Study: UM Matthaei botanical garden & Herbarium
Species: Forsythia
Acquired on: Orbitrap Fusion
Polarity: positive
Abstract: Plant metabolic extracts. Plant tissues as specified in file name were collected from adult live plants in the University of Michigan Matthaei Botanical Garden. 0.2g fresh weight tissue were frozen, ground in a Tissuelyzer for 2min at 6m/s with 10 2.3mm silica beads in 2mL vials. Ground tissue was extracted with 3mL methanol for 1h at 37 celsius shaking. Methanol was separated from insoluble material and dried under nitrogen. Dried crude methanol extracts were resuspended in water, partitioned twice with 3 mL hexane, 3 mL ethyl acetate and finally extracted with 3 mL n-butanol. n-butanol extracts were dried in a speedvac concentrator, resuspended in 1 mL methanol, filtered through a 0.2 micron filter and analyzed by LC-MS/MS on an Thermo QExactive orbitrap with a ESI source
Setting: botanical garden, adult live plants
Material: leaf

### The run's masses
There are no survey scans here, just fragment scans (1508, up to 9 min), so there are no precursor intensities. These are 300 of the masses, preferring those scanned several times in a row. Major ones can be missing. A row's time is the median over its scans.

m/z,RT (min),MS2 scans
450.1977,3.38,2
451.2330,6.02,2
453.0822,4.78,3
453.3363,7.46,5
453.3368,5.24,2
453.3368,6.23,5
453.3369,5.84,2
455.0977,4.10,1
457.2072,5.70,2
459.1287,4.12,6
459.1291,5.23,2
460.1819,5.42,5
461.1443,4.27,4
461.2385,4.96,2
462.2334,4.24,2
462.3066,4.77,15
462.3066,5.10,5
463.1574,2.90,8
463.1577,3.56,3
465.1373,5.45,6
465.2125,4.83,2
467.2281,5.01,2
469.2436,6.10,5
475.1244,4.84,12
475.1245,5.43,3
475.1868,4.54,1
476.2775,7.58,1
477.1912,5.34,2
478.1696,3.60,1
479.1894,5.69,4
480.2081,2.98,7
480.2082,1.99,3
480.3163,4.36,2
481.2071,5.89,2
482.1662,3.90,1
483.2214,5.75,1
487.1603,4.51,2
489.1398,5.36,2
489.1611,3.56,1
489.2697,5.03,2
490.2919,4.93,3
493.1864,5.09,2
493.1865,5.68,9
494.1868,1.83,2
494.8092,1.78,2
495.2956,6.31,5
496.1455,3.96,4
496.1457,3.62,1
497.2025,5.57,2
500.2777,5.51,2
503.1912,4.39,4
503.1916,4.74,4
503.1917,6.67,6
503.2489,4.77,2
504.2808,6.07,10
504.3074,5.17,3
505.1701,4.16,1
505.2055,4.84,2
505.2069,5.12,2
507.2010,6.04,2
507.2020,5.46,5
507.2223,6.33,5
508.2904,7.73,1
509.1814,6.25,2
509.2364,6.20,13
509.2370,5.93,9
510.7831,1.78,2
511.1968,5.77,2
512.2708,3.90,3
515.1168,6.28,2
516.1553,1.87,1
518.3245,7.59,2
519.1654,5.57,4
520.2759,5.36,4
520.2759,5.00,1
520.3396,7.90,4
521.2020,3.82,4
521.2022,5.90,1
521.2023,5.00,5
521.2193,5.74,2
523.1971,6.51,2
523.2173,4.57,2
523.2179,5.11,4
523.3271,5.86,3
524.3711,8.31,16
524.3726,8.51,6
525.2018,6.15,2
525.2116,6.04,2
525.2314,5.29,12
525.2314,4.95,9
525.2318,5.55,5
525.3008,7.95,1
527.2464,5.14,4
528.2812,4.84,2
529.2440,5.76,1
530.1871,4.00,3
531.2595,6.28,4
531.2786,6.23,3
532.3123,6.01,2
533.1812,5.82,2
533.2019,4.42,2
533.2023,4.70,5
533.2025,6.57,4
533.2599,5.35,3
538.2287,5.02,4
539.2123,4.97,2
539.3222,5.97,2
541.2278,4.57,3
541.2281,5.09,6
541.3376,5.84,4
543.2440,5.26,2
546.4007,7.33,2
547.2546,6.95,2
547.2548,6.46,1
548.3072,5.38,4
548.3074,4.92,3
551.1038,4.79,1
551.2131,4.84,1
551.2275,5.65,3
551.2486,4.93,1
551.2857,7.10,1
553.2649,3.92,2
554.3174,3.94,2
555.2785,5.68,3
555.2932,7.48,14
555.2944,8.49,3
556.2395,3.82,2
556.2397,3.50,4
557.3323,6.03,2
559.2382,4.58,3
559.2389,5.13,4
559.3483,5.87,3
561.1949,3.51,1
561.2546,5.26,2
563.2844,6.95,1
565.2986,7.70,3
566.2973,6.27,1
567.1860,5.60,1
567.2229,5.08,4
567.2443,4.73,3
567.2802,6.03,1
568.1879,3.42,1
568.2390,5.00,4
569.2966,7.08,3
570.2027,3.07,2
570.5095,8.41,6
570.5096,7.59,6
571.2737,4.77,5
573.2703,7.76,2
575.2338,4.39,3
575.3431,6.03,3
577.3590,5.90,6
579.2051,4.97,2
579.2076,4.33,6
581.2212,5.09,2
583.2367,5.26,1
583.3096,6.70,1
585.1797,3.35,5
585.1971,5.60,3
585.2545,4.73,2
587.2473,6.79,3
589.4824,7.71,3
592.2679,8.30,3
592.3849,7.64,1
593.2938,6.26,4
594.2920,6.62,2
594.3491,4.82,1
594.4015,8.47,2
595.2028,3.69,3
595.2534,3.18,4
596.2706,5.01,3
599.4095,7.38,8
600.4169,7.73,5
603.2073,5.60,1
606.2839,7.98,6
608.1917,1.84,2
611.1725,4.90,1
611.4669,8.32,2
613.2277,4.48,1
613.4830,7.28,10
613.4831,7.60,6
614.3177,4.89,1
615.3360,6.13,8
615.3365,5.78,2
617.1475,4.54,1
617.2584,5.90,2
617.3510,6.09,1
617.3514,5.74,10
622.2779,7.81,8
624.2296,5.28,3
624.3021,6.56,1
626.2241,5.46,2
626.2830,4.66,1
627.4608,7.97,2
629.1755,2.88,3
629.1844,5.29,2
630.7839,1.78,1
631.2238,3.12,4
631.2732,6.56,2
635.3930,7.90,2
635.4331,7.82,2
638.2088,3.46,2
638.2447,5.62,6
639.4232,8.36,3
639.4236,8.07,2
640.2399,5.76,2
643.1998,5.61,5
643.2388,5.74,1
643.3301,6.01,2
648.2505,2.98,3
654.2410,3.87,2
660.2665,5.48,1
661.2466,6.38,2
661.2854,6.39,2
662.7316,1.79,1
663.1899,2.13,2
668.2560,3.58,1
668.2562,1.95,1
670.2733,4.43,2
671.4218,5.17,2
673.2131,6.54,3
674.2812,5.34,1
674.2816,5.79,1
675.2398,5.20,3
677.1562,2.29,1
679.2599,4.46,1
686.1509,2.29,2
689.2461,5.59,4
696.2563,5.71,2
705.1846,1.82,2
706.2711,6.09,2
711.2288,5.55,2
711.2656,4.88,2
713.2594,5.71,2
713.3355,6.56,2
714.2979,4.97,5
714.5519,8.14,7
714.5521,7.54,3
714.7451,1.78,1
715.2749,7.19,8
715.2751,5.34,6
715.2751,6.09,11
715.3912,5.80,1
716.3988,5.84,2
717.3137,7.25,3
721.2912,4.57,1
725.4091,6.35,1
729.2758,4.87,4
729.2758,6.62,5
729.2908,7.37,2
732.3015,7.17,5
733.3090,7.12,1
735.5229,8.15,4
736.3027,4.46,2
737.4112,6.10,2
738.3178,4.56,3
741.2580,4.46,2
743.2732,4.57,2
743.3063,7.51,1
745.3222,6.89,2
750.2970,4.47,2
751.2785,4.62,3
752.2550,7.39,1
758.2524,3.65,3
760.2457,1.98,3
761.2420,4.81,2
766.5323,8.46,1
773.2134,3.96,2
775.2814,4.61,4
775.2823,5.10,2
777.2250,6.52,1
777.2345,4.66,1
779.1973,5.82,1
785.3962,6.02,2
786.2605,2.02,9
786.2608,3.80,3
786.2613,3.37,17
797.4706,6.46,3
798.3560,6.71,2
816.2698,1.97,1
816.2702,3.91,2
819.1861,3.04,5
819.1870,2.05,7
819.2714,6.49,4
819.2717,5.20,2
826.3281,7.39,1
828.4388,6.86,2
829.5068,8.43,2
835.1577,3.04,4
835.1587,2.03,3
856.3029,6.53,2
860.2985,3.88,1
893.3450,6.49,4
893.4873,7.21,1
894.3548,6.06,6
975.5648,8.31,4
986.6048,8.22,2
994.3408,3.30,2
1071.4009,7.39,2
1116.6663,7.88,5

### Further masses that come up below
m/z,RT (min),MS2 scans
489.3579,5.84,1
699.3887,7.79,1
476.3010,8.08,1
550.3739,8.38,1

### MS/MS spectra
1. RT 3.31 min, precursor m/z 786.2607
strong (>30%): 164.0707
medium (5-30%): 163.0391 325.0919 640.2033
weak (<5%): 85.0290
Ion C38H44NO17+, likely [M+H]+ of C38H43NO17; structure open. (p = 0.98). Class: Cinnamic acids and derivatives.
Peak formulas, by exact mass:
163.0391: C9H7O3+
164.0707: C9H10NO2+
325.0919: C15H17O8+
640.2033: C32H34NO13+

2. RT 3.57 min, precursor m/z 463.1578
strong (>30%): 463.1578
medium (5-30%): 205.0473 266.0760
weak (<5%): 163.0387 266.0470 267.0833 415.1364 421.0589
[M+Na]+ of C21H28O10; best candidate, uncertain: COc1cc(C(O)C(CO)Oc2c(OC)cc(C(O)C(O)CO)cc2OC)ccc1O. (p = 0.61).
Structure candidates for C21H28O10 [M+Na]+, most likely first:
COc1cc(C(O)C(CO)Oc2c(OC)cc(C(O)C(O)CO)cc2OC)ccc1O 61%
something else 39%
Peak formulas, by exact mass:
163.0387: C9H7O3+
205.0473: C9H10NaO4+
266.0760: C11H15NaO6+•
415.1364: C20H24NaO8+ (CH4O2 lost)
463.1578: C21H28NaO10+ precursor

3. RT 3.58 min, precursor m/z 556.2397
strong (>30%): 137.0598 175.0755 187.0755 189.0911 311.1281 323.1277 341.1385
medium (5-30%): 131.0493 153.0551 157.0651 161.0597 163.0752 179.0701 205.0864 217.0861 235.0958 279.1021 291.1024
[M+NH4]+ of C26H34O12; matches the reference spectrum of O(C)c1cc(C(O)C2COC(c3ccc(OC4OC(CO)C(O)C(O)C4O)c(OC)c3)C2CO)ccc1O. No standard was run, so an isomer is possible. Belongs to Lignans, neolignans and related compounds > Lignan glycosides.
Peak formulas, by exact mass:
137.0598: C8H9O2+
153.0551: C8H9O3+
157.0651: C11H9O+
163.0752: C10H11O2+
175.0755: C11H11O2+
187.0755: C12H11O2+
189.0911: C12H13O2+
205.0864: C12H13O3+
217.0861: C13H13O3+
279.1021: C18H15O3+
291.1024: C19H15O3+

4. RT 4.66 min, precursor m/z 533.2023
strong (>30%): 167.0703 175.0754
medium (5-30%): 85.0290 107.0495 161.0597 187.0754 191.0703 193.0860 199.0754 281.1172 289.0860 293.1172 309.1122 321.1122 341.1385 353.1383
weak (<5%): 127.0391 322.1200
[M+H-H2O]+ of C27H34O12; a weak lead is COc1cc(C2Oc3c(OC)cc(C=CCO)cc3C2COC2OC(CO)C(O)C(O)C2O)cc(OC)c1O or something close to it. (p = 0.52). Class: 2-arylbenzofuran flavonoids.
Peak formulas, by exact mass:
85.0290: C4H5O2+
107.0495: C7H7O+
127.0391: C6H7O3+
161.0597: C10H9O2+
167.0703: C9H11O3+
175.0754: C11H11O2+
187.0754: C12H11O2+
191.0703: C11H11O3+
193.0860: C11H13O3+
199.0754: C13H11O2+
281.1172: C18H17O3+
289.0860: C19H13O3+
293.1172: C19H17O3+
309.1122: C19H17O4+
321.1122: C20H17O4+
341.1385: C20H21O5+
353.1383: C21H21O5+

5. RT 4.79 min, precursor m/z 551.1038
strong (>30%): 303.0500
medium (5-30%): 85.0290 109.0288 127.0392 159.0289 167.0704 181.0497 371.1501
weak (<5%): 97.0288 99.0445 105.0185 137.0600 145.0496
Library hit: Quercetin 3-O-malonylglucoside; C24H22O15; [M+H]+; c1(O)cc(O)cc2oc(-c3ccc(O)c(O)c3)c(OC3OC(COC(=O)CC(=O)O)C(O)C(O)C3O)c(=O)c12. Isomers are not excluded. (Flavonoids).
Peak formulas, by exact mass:
85.0290: C4H5O2+
97.0288: C5H5O2+
99.0445: C5H7O2+
105.0185: C3H5O4+
109.0288: C6H5O2+
127.0392: C6H7O3+
145.0496: C6H9O4+
159.0289: C6H7O5+
303.0500: C15H11O7+

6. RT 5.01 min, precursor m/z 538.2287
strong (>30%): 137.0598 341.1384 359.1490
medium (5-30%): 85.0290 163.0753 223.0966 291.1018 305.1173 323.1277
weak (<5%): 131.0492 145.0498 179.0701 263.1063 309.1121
[M+NH4]+ of C26H32O11; a weak lead is Matairesinoside, COc1cc(CC2COC(=O)C2Cc2ccc(OC3OC(CO)C(O)C(O)C3O)c(OC)c2)ccc1O or something close to it. (p = 0.53). Class: Lignan glycosides.
Peak formulas, by exact mass:
85.0290: C4H5O2+
131.0492: C9H7O+
137.0598: C8H9O2+
163.0753: C10H11O2+
223.0966: C12H15O4+
291.1018: C19H15O3+
341.1384: C20H21O5+
359.1490: C20H23O6+

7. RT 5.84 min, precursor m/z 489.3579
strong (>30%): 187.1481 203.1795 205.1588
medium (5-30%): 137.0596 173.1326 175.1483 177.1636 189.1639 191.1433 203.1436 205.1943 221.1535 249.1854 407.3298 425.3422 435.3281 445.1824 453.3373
Likely bayogenin, CC1(C)CCC2(C(=O)O)CCC3(C)C(=CCC4C5(C)CC(O)C(O)C(C)(CO)C5CCC43C)C2C1 or a close isomer (C30H48O5, [M+H]+). (p = 0.71).
Structure candidates for C30H48O5 [M+H]+, most likely first:
bayogenin, CC1(C)CCC2(C(=O)O)CCC3(C)C(=CCC4C5(C)CC(O)C(O)C(C)(CO)C5CCC43C)C2C1 24%
Asiatic Acid, CC1CCC2(C(=O)O)CCC3(C)C(=CCC4C5(C)CC(O)C(O)C(C)(CO)C5CCC43C)C2C1C 22%
something else 54%
Peak formulas, by exact mass:
137.0596: C8H9O2+
173.1326: C13H17+
175.1483: C13H19+
177.1636: C13H21+
187.1481: C14H19+
189.1639: C14H21+
191.1433: C13H19O+
203.1436: C14H19O+
203.1795: C15H23+
205.1588: C14H21O+
221.1535: C14H21O2+
249.1854: C16H25O2+
425.3422: C29H45O2+ (CH2O2 + H2O lost)
435.3281: C30H43O2+ (3 H2O lost)
453.3373: C30H45O3+ (2 H2O lost)

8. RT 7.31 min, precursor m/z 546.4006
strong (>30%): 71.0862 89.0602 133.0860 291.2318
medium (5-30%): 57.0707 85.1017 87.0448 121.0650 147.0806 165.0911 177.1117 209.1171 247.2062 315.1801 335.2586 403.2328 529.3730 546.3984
[M+NH4]+ of C29H52O8; a weak lead is CCCCCCCCCc1ccc(OCCOCCOCCOCCOCCOCCOCCO)cc1 or something close to it. (p = 0.52). Class: Benzene and substituted derivatives.
Structure candidates for C29H52O8 [M+NH4]+, most likely first:
CCCCCCCCCc1ccc(OCCOCCOCCOCCOCCOCCOCCO)cc1 22%
CCCCCCC(C)(C)c1ccc(OCCOCCOCCOCCOCCOCCOCCO)cc1 18%
something else 60%
Peak formulas, by exact mass:
57.0707: C4H9+
71.0862: C5H11+
85.1017: C6H13+
87.0448: C4H7O2+
121.0650: C8H9O+
147.0806: C10H11O+
165.0911: C10H13O2+
209.1171: C12H17O3+
247.2062: C17H27O+
291.2318: C19H31O2+
315.1801: C16H27O6+
403.2328: C20H35O8+
546.3984: C29H56NO8+ precursor

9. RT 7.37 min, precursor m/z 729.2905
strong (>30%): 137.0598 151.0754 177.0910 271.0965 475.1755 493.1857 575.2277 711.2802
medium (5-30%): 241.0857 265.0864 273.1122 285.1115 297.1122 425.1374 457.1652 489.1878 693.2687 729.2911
[M+H]+ of C41H44O12; a weak lead is COc1cc(CC2COC(=O)C2Cc2cc(OC)c(O)c(-c3cc(CC4C(=O)OCC4Cc4ccc(OC)c(OC)c4)cc(OC)c3O)c2)ccc1O or something close to it. (p = 0.52). Class: Furanoid lignans.
Structure candidates for C41H44O12 [M+H]+, most likely first:
COc1cc(CC2COC(=O)C2Cc2cc(OC)c(O)c(-c3cc(CC4C(=O)OCC4Cc4ccc(OC)c(OC)c4)cc(OC)c3O)c2)ccc1O 8%
COc1cc(CC2C(=O)OCC2Cc2cc(OC)c(O)c(-c3cc(CC4C(=O)OCC4Cc4ccc(OC)c(OC)c4)cc(OC)c3O)c2)ccc1O 8%
something else 84%
Peak formulas, by exact mass:
137.0598: C8H9O2+
151.0754: C9H11O2+
177.0910: C11H13O2+
241.0857: C15H13O3+
265.0864: C17H13O3+
271.0965: C16H15O4+
273.1122: C16H17O4+
297.1122: C18H17O4+
457.1652: C28H25O6+
475.1755: C28H27O7+
493.1857: C28H29O8+
575.2277: C33H35O9+
711.2802: C41H43O11+ (H2O lost)
729.2911: C41H45O12+ precursor

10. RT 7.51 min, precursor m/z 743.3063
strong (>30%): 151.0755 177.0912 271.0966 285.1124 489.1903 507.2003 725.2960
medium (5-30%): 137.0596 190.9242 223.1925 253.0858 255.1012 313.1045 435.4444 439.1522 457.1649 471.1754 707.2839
[M+H]+ of C42H46O12; a weak lead is diarctigenin, COc1ccc(CC2COC(=O)C2Cc2cc(OC)c(O)c(-c3cc(CC4C(=O)OCC4Cc4ccc(OC)c(OC)c4)cc(OC)c3O)c2)cc1OC or something close to it. (p = 0.52). Class: Furanoid lignans.
Structure candidates for C42H46O12 [M+H]+, most likely first:
diarctigenin, COc1ccc(CC2COC(=O)C2Cc2cc(OC)c(O)c(-c3cc(CC4C(=O)OCC4Cc4ccc(OC)c(OC)c4)cc(OC)c3O)c2)cc1OC 43%
something else 57%
Peak formulas, by exact mass:
137.0596: C8H9O2+
151.0755: C9H11O2+
177.0912: C11H13O2+
253.0858: C16H13O3+
271.0966: C16H15O4+
285.1124: C17H17O4+
457.1649: C28H25O6+
489.1903: C29H29O7+
725.2960: C42H45O11+ (H2O lost)

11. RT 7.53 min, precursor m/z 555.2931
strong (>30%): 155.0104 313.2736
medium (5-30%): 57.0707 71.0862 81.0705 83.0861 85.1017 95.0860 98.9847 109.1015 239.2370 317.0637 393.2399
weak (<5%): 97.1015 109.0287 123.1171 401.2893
Likely the lipid LPI 16:0 (C25H49O12P, [M+H-H2O]+). (p = 0.72).
Peak formulas, by exact mass:
57.0707: C4H9+
71.0862: C5H11+
81.0705: C6H9+
83.0861: C6H11+
85.1017: C6H13+
95.0860: C7H11+
97.1015: C7H13+
98.9847: H4O4P+
109.0287: C6H5O2+
109.1015: C8H13+
155.0104: C3H8O5P+
239.2370: C16H31O+
313.2736: C19H37O3+
317.0637: C9H18O10P+
393.2399: C19H38O6P+

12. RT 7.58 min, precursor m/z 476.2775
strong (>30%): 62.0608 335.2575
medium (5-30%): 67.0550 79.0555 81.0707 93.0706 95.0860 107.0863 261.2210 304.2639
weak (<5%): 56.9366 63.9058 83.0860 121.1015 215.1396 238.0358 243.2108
Lipid: LPE 18:3 (C23H42NO7P, [M+H]+).
Peak formulas, by exact mass:
62.0608: C2H8NO+
67.0550: C5H7+
81.0707: C6H9+
83.0860: C6H11+
93.0706: C7H9+
95.0860: C7H11+
107.0863: C8H11+
121.1015: C9H13+
243.2108: C18H27+
304.2639: C20H34NO+

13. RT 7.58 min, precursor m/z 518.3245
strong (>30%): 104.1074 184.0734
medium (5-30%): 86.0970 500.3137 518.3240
Lipid: LPC 18:3 (C26H48NO7P, [M+H]+).
Peak formulas, by exact mass:
86.0970: C5H12N+
104.1074: C5H14NO+
184.0734: C5H15NO4P+
500.3137: C26H47NO6P+ (H2O lost)
518.3240: C26H49NO7P+ precursor

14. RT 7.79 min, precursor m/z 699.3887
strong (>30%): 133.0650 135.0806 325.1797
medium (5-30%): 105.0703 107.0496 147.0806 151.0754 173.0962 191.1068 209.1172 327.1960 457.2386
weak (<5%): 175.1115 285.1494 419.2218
[M+H]+ of C43H54O8; a weak lead is CCCCOCC(O)COc1ccc(C(C)(C)c2ccc(OCC(O)COc3ccc(C(C)(C)c4ccc(OCC5CO5)cc4)cc3)cc2)cc1 or something close to it. (p = 0.52). Class: Benzene and substituted derivatives.
Structure candidates for C43H54O8 [M+H]+, most likely first:
CCCCOCC(O)COc1ccc(C(C)(C)c2ccc(OCC(O)COc3ccc(C(C)(C)c4ccc(OCC5CO5)cc4)cc3)cc2)cc1 40%
CC(C)COCC(O)COc1ccc(C(C)(C)c2ccc(OCC(O)COc3ccc(C(C)(C)c4ccc(OCC5CO5)cc4)cc3)cc2)cc1 12%
something else 48%
Peak formulas, by exact mass:
105.0703: C8H9+
107.0496: C7H7O+
133.0650: C9H9O+
135.0806: C9H11O+
147.0806: C10H11O+
151.0754: C9H11O2+
173.0962: C12H13O+
175.1115: C12H15O+
191.1068: C12H15O2+
209.1172: C12H17O3+
285.1494: C18H21O3+
325.1797: C21H25O3+
327.1960: C21H27O3+
419.2218: C27H31O4+
457.2386: C30H33O4+

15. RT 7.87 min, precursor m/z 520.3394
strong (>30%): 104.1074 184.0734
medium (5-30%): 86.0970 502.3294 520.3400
lysophosphatidylcholine; LPC 18:2; C26H50NO7P; [M+H]+.
Peak formulas, by exact mass:
86.0970: C5H12N+
104.1074: C5H14NO+
184.0734: C5H15NO4P+
502.3294: C26H49NO6P+ (H2O lost)
520.3400: C26H51NO7P+ precursor

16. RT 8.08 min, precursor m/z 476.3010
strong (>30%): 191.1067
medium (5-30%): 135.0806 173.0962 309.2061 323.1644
[M+NH4]+ of C27H38O6, probably CCCCOCCOCC(O)COc1ccc(C(C)(C)c2ccc(OCC3CO3)cc2)cc1. (p = 0.78). Class: Benzene and substituted derivatives.
Structure candidates for C27H38O6 [M+NH4]+, most likely first:
CCCCOCCOCC(O)COc1ccc(C(C)(C)c2ccc(OCC3CO3)cc2)cc1 78%
something else 22%
Peak formulas, by exact mass:
135.0806: C9H11O+
173.0962: C12H13O+
191.1067: C12H15O2+
309.2061: C18H29O4+

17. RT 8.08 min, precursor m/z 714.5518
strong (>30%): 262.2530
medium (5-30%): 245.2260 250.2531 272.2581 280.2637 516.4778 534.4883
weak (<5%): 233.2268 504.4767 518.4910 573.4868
Tentatively the lipid HexCer 34:2;O3 (C40H75NO9, [M+H]+). (p = 0.63).
Peak formulas, by exact mass:
233.2268: C17H29+
250.2531: C17H32N+
262.2530: C18H32N+
272.2581: C16H34NO2+
280.2637: C18H34NO+
516.4778: C34H62NO2+
534.4883: C34H64NO3+

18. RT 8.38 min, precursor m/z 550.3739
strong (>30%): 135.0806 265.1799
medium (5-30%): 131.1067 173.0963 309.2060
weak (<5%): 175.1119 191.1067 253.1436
[M+NH4]+ of C31H48O7; best candidate, uncertain: CCCCOCCOCC(O)COc1ccc(C(C)(C)c2ccc(OCC(O)COCCCC)cc2)cc1. (p = 0.65). Class: Benzene and substituted derivatives.
Structure candidates for C31H48O7 [M+NH4]+, most likely first:
CCCCOCCOCC(O)COc1ccc(C(C)(C)c2ccc(OCC(O)COCCCC)cc2)cc1 65%
CC(C)COCCOCC(O)COc1ccc(C(C)(C)c2ccc(OCC(O)COCC(C)C)cc2)cc1 (in silico) 3%
something else 32%
Peak formulas, by exact mass:
131.1067: C7H15O2+
135.0806: C9H11O+
173.0963: C12H13O+
253.1436: C14H21O4+
265.1799: C16H25O3+
309.2060: C18H29O4+

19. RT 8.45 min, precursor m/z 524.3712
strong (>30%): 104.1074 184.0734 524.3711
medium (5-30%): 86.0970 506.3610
lysophosphatidylcholine; LPC 18:0; C26H54NO7P; [M+H]+.
Peak formulas, by exact mass:
86.0970: C5H12N+
104.1074: C5H14NO+
184.0734: C5H15NO4P+
506.3610: C26H53NO6P+ (H2O lost)
524.3711: C26H55NO7P+ precursor

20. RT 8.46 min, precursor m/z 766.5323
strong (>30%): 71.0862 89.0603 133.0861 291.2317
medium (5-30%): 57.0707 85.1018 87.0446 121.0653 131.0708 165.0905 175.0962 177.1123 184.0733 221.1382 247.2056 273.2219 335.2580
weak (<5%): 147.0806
[M+NH4]+ of C39H72O13; a weak lead is CCCCCCCCCc1ccc(OCCOCCOCCOCCOCCOCCOCCOCCOCCOCCOCCOCCO)cc1 or something close to it. (p = 0.52).
Structure candidates for C39H72O13 [M+NH4]+, most likely first:
CCCCCCCCCc1ccc(OCCOCCOCCOCCOCCOCCOCCOCCOCCOCCOCCOCCO)cc1 22%
CCCCCCC(C)(C)c1ccc(OCCOCCOCCOCCOCCOCCOCCOCCOCCOCCOCCOCCO)cc1 3%
something else 75%
Peak formulas, by exact mass:
57.0707: C4H9+
71.0862: C5H11+
85.1018: C6H13+
87.0446: C4H7O2+
89.0603: C4H9O2+
121.0653: C8H9O+
131.0708: C6H11O3+
133.0861: C6H13O3+
147.0806: C10H11O+
175.0962: C8H15O4+
177.1123: C8H17O4+
221.1382: C10H21O5+
247.2056: C17H27O+
273.2219: C19H29O+
291.2317: C19H31O2+
335.2580: C21H35O3+

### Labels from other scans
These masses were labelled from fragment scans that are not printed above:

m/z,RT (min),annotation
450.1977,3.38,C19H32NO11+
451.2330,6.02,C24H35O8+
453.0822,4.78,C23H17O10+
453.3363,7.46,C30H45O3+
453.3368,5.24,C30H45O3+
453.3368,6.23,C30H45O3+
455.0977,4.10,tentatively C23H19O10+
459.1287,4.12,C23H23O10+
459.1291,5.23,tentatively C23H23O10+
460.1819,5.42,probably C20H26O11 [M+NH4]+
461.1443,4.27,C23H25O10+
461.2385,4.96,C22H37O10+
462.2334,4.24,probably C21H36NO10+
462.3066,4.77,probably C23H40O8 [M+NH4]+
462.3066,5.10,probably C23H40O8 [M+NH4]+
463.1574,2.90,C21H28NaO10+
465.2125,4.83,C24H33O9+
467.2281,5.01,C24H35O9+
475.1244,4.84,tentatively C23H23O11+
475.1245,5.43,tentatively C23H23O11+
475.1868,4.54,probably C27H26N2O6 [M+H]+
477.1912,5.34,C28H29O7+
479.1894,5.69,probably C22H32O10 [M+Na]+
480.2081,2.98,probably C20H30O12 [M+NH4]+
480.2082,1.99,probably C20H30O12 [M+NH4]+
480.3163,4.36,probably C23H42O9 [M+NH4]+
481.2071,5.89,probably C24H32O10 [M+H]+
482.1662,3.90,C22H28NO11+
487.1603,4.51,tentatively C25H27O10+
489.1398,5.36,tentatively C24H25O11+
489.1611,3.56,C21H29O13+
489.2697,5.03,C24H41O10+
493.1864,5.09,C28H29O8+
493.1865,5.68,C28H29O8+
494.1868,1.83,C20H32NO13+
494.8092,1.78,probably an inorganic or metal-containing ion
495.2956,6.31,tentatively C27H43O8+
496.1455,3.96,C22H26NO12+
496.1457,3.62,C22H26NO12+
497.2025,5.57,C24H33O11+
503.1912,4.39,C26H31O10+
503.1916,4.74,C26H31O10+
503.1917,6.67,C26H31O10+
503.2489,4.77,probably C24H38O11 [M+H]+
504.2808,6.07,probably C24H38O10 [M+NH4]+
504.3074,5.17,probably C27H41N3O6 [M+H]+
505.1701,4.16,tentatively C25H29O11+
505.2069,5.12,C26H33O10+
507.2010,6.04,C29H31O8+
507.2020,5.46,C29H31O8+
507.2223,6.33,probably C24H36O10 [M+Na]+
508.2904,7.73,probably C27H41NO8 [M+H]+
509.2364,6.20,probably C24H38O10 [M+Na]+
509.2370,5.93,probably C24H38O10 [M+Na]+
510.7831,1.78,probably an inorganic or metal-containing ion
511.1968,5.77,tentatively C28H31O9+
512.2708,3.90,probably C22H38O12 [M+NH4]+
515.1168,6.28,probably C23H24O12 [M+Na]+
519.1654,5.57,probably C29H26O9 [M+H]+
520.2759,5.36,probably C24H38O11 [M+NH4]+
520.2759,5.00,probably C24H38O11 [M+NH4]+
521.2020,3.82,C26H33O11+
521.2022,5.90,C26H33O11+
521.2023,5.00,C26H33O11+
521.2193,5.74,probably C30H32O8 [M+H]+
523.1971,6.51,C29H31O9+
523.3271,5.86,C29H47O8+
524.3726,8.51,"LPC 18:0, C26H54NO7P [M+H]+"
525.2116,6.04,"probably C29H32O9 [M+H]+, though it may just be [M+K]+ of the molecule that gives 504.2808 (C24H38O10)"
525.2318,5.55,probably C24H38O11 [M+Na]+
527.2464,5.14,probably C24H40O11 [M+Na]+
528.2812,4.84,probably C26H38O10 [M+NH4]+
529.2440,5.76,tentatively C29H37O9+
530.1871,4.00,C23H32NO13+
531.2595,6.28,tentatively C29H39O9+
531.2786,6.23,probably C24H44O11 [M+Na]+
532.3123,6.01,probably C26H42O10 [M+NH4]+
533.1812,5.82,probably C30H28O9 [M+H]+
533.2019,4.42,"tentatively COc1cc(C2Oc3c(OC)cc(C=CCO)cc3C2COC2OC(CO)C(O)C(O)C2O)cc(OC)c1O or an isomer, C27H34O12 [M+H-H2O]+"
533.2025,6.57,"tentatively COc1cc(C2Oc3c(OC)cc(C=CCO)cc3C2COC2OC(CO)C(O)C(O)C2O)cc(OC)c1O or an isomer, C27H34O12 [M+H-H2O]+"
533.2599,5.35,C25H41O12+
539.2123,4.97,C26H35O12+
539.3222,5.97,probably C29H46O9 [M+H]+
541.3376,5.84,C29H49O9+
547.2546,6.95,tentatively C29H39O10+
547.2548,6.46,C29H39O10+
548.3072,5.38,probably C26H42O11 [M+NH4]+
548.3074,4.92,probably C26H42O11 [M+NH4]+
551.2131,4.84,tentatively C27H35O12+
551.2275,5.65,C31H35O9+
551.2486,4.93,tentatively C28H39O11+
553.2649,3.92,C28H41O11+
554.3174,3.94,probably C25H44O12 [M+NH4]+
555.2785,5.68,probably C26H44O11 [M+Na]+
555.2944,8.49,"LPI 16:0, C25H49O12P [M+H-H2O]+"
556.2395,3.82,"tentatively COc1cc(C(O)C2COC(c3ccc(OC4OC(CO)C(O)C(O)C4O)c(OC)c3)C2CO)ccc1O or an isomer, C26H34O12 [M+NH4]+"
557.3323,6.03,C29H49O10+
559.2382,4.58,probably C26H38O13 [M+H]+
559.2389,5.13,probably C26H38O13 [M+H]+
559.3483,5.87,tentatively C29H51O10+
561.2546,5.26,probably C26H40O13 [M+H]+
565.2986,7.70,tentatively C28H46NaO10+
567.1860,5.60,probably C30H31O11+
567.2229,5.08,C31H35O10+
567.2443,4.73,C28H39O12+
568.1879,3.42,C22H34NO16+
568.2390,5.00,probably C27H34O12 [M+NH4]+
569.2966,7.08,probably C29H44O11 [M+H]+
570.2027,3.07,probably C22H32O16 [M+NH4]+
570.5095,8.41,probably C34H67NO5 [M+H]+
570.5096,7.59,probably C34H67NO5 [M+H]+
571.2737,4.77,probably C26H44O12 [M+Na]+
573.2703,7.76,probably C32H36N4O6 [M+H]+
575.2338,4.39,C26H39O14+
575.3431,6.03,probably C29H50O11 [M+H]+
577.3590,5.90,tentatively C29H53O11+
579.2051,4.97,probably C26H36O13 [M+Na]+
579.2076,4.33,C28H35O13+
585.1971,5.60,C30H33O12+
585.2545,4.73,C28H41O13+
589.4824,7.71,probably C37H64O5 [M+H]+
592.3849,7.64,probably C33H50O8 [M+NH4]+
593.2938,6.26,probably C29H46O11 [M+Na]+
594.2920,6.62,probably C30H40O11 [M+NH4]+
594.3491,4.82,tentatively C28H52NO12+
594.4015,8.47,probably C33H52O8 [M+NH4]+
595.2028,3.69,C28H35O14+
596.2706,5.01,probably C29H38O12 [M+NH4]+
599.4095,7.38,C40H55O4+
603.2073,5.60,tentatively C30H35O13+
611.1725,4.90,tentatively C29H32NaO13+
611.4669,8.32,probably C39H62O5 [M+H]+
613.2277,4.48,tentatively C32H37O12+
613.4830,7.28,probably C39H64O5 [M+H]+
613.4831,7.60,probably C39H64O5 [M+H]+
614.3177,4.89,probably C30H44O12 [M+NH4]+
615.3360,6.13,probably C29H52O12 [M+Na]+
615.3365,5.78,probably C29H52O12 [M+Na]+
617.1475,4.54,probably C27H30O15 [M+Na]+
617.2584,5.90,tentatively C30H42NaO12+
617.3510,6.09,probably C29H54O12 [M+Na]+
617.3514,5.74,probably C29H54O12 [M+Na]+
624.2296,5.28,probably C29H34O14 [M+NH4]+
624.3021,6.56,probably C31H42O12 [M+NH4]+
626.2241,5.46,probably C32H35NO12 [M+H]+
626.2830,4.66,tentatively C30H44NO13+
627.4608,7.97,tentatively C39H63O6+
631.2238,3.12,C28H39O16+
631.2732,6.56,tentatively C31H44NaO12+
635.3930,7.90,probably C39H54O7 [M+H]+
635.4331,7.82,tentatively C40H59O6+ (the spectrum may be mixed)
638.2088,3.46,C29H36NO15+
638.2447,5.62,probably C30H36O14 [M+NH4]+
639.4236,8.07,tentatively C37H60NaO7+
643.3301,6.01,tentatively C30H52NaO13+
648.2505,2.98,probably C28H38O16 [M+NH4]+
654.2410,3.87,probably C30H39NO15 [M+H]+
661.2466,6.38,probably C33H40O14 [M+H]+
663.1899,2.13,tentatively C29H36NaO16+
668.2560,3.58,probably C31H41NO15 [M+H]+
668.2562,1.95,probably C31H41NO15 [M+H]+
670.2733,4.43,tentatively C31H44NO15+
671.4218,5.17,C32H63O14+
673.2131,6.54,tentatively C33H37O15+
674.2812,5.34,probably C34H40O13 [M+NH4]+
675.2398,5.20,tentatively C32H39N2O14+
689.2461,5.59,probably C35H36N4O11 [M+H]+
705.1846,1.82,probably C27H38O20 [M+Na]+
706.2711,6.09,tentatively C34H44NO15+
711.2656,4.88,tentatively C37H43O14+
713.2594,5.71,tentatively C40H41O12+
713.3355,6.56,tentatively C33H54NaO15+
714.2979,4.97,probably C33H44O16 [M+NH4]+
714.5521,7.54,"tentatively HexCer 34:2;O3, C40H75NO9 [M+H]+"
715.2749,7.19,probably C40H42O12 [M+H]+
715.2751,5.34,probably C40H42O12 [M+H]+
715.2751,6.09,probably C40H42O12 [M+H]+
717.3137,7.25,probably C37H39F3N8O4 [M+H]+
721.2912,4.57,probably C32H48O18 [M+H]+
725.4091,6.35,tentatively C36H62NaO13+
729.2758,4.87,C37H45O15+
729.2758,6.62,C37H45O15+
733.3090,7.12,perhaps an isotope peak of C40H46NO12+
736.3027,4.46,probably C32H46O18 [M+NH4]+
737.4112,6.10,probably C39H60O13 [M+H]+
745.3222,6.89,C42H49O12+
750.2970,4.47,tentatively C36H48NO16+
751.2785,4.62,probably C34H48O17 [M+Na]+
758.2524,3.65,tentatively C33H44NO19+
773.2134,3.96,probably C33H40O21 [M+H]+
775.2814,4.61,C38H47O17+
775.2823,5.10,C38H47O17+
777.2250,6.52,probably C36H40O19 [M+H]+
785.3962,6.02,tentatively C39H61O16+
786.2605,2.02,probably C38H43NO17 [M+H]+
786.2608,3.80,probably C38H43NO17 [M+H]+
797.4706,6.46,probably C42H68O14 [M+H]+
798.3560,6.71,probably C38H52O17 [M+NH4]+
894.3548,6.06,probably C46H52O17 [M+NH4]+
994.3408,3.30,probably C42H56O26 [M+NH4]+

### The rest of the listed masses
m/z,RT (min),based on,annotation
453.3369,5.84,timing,probably [M+H-2H2O]+ of the molecule that gives 489.3579 (likely bayogenin or an isomer)
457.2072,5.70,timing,probably [M+H]+ of the molecule that gives 479.1894 (C22H32O10)
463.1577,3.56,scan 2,"tentatively COc1cc(C(O)C(CO)Oc2c(OC)cc(C(O)C(O)CO)cc2OC)ccc1O, C21H28O10 [M+Na]+"
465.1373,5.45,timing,probably [M+Na]+ of the molecule that gives 460.1819 (C20H26O11)
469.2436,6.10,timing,probably [M+H-H2O]+ of the molecule that gives 504.2808 (C24H38O10)
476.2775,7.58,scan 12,"LPE 18:3, C23H42NO7P [M+H]+"
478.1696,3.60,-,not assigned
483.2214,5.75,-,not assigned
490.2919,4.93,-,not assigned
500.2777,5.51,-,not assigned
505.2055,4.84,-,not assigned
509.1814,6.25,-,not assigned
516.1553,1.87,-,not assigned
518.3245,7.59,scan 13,"LPC 18:3, C26H48NO7P [M+H]+"
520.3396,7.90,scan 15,"LPC 18:2, C26H50NO7P [M+H]+"
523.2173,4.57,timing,probably [M+H-2H2O]+ of the molecule that gives 559.2382 (C26H38O13)
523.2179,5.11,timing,probably [M+H-2H2O]+ of the molecule that gives 559.2389 (C26H38O13)
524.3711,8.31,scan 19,"LPC 18:0, C26H54NO7P [M+H]+"
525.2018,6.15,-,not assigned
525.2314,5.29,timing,probably [M+Na]+ of the molecule that gives 520.2759 (C24H38O11)
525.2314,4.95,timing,probably [M+Na]+ of the molecule that gives 520.2759 (C24H38O11)
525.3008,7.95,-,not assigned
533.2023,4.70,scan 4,"tentatively COc1cc(C2Oc3c(OC)cc(C=CCO)cc3C2COC2OC(CO)C(O)C(O)C2O)cc(OC)c1O or an isomer, C27H34O12 [M+H-H2O]+"
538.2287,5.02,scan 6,"tentatively Matairesinoside or an isomer, C26H32O11 [M+NH4]+"
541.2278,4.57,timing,probably [M+H-H2O]+ of the molecule that gives 559.2382 (C26H38O13)
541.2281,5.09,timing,probably [M+H-H2O]+ of the molecule that gives 559.2389 (C26H38O13)
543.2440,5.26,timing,probably [M+H-H2O]+ of the molecule that gives 561.2546 (C26H40O13)
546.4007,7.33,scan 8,"tentatively CCCCCCCCCc1ccc(OCCOCCOCCOCCOCCOCCOCCO)cc1 or an isomer, C29H52O8 [M+NH4]+, usually a lab contaminant"
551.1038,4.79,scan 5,"putatively Quercetin 3-O-malonylglucoside or an isomer, C24H22O15 [M+H]+"
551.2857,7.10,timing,probably [M+H-H2O]+ of the molecule that gives 569.2966 (C29H44O11)
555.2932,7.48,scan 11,"likely LPI 16:0, C25H49O12P [M+H-H2O]+"
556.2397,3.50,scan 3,"putatively COc1cc(C(O)C2COC(c3ccc(OC4OC(CO)C(O)C(O)C4O)c(OC)c3)C2CO)ccc1O or an isomer, C26H34O12 [M+NH4]+"
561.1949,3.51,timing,probably [M+Na]+ of the molecule that gives 556.2397 (C26H34O12)
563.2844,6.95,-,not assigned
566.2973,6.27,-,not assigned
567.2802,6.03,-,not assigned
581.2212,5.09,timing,probably [M+Na]+ of the molecule that gives 559.2389 (C26H38O13)
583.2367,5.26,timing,probably [M+Na]+ of the molecule that gives 561.2546 (C26H40O13)
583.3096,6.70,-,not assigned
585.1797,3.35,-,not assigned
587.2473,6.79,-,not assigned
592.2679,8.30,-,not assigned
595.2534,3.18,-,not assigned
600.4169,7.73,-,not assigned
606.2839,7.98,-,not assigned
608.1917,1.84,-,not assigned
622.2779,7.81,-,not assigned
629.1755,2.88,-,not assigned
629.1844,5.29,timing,probably [M+Na]+ of the molecule that gives 624.2296 (C29H34O14)
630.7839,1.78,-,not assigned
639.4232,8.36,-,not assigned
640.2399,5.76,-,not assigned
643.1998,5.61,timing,probably [M+Na]+ of the molecule that gives 638.2447 (C30H36O14)
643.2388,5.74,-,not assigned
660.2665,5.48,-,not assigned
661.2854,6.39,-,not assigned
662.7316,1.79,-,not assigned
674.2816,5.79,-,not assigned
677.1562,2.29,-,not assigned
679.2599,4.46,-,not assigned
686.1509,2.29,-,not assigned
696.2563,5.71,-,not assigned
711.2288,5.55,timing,probably [M+Na]+ of the molecule that gives 689.2461 (C35H36N4O11)
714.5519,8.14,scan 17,"tentatively HexCer 34:2;O3, C40H75NO9 [M+H]+"
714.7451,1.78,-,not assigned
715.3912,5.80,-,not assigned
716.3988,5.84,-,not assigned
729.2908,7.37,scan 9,"tentatively COc1cc(CC2COC(=O)C2Cc2cc(OC)c(O)c(-c3cc(CC4C(=O)OCC4Cc4ccc(OC)c(OC)c4)cc(OC)c3O)c2)ccc1O or an isomer, C41H44O12 [M+H]+"
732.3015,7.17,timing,probably [M+NH4]+ of the molecule that gives 715.2749 (C40H42O12)
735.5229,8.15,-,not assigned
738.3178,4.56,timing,probably [M+NH4]+ of the molecule that gives 721.2912 (C32H48O18)
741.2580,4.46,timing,probably [M+Na]+ of the molecule that gives 736.3027 (C32H46O18)
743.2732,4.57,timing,probably [M+Na]+ of the molecule that gives 721.2912 (C32H48O18)
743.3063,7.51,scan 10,"tentatively diarctigenin or an isomer, C42H46O12 [M+H]+"
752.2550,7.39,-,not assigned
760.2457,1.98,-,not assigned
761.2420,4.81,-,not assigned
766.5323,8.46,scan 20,"tentatively CCCCCCCCCc1ccc(OCCOCCOCCOCCOCCOCCOCCOCCOCCOCCOCCOCCO)cc1 or an isomer, C39H72O13 [M+NH4]+, usually a lab contaminant"
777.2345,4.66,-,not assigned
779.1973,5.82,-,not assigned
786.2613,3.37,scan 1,probably C38H43NO17 [M+H]+
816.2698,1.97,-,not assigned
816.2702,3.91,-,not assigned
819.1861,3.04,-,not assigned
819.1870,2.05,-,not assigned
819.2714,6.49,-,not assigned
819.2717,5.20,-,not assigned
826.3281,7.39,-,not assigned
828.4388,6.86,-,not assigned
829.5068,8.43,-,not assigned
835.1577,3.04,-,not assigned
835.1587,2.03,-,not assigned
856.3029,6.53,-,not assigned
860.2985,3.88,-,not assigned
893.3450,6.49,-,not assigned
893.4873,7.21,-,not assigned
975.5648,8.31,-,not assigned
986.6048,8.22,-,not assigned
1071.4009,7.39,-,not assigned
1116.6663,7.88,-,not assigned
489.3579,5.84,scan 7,"likely bayogenin or an isomer, C30H48O5 [M+H]+"
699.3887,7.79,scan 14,"tentatively CCCCOCC(O)COc1ccc(C(C)(C)c2ccc(OCC(O)COc3ccc(C(C)(C)c4ccc(OCC5CO5)cc4)cc3)cc2)cc1 or an isomer, C43H54O8 [M+H]+"
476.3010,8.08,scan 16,"likely CCCCOCCOCC(O)COc1ccc(C(C)(C)c2ccc(OCC3CO3)cc2)cc1, C27H38O6 [M+NH4]+, usually a lab contaminant"
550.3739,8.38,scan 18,"tentatively CCCCOCCOCC(O)COc1ccc(C(C)(C)c2ccc(OCC(O)COCCCC)cc2)cc1, C31H48O7 [M+NH4]+, usually a lab contaminant"

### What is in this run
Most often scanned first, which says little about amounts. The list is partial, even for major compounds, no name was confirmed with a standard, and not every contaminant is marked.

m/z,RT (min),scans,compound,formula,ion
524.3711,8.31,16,LPC 18:0,C26H54NO7P,[M+H]+
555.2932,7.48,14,likely LPI 16:0,C25H49O12P,[M+H-H2O]+
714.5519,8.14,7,tentatively HexCer 34:2;O3,C40H75NO9,[M+H]+
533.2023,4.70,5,tentatively COc1cc(C2Oc3c(OC)cc(C=CCO)cc3C2COC2OC(CO)C(O)C(O)C2O)cc(OC)c1O or an isomer,C27H34O12,[M+H-H2O]+
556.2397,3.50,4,putatively COc1cc(C(O)C2COC(c3ccc(OC4OC(CO)C(O)C(O)C4O)c(OC)c3)C2CO)ccc1O or an isomer,C26H34O12,[M+NH4]+
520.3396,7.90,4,LPC 18:2,C26H50NO7P,[M+H]+
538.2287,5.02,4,tentatively Matairesinoside or an isomer,C26H32O11,[M+NH4]+
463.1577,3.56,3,tentatively COc1cc(C(O)C(CO)Oc2c(OC)cc(C(O)C(O)CO)cc2OC)ccc1O,C21H28O10,[M+Na]+
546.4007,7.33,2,"tentatively CCCCCCCCCc1ccc(OCCOCCOCCOCCOCCOCCOCCO)cc1 or an isomer, usually a lab contaminant",C29H52O8,[M+NH4]+
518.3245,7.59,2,LPC 18:3,C26H48NO7P,[M+H]+
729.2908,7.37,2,tentatively COc1cc(CC2COC(=O)C2Cc2cc(OC)c(O)c(-c3cc(CC4C(=O)OCC4Cc4ccc(OC)c(OC)c4)cc(OC)c3O)c2)ccc1O or an isomer,C41H44O12,[M+H]+
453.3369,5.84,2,likely bayogenin or an isomer,C30H48O5,probably [M+H-2H2O]+
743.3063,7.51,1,tentatively diarctigenin or an isomer,C42H46O12,[M+H]+
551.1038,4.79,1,putatively Quercetin 3-O-malonylglucoside or an isomer,C24H22O15,[M+H]+
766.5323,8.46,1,"tentatively CCCCCCCCCc1ccc(OCCOCCOCCOCCOCCOCCOCCOCCOCCOCCOCCOCCO)cc1 or an isomer, usually a lab contaminant",C39H72O13,[M+NH4]+
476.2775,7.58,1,LPE 18:3,C23H42NO7P,[M+H]+
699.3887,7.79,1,tentatively CCCCOCC(O)COc1ccc(C(C)(C)c2ccc(OCC(O)COc3ccc(C(C)(C)c4ccc(OCC5CO5)cc4)cc3)cc2)cc1 or an isomer,C43H54O8,[M+H]+
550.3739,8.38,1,"tentatively CCCCOCCOCC(O)COc1ccc(C(C)(C)c2ccc(OCC(O)COCCCC)cc2)cc1, usually a lab contaminant",C31H48O7,[M+NH4]+
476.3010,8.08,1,"likely CCCCOCCOCC(O)COc1ccc(C(C)(C)c2ccc(OCC3CO3)cc2)cc1, usually a lab contaminant",C27H38O6,[M+NH4]+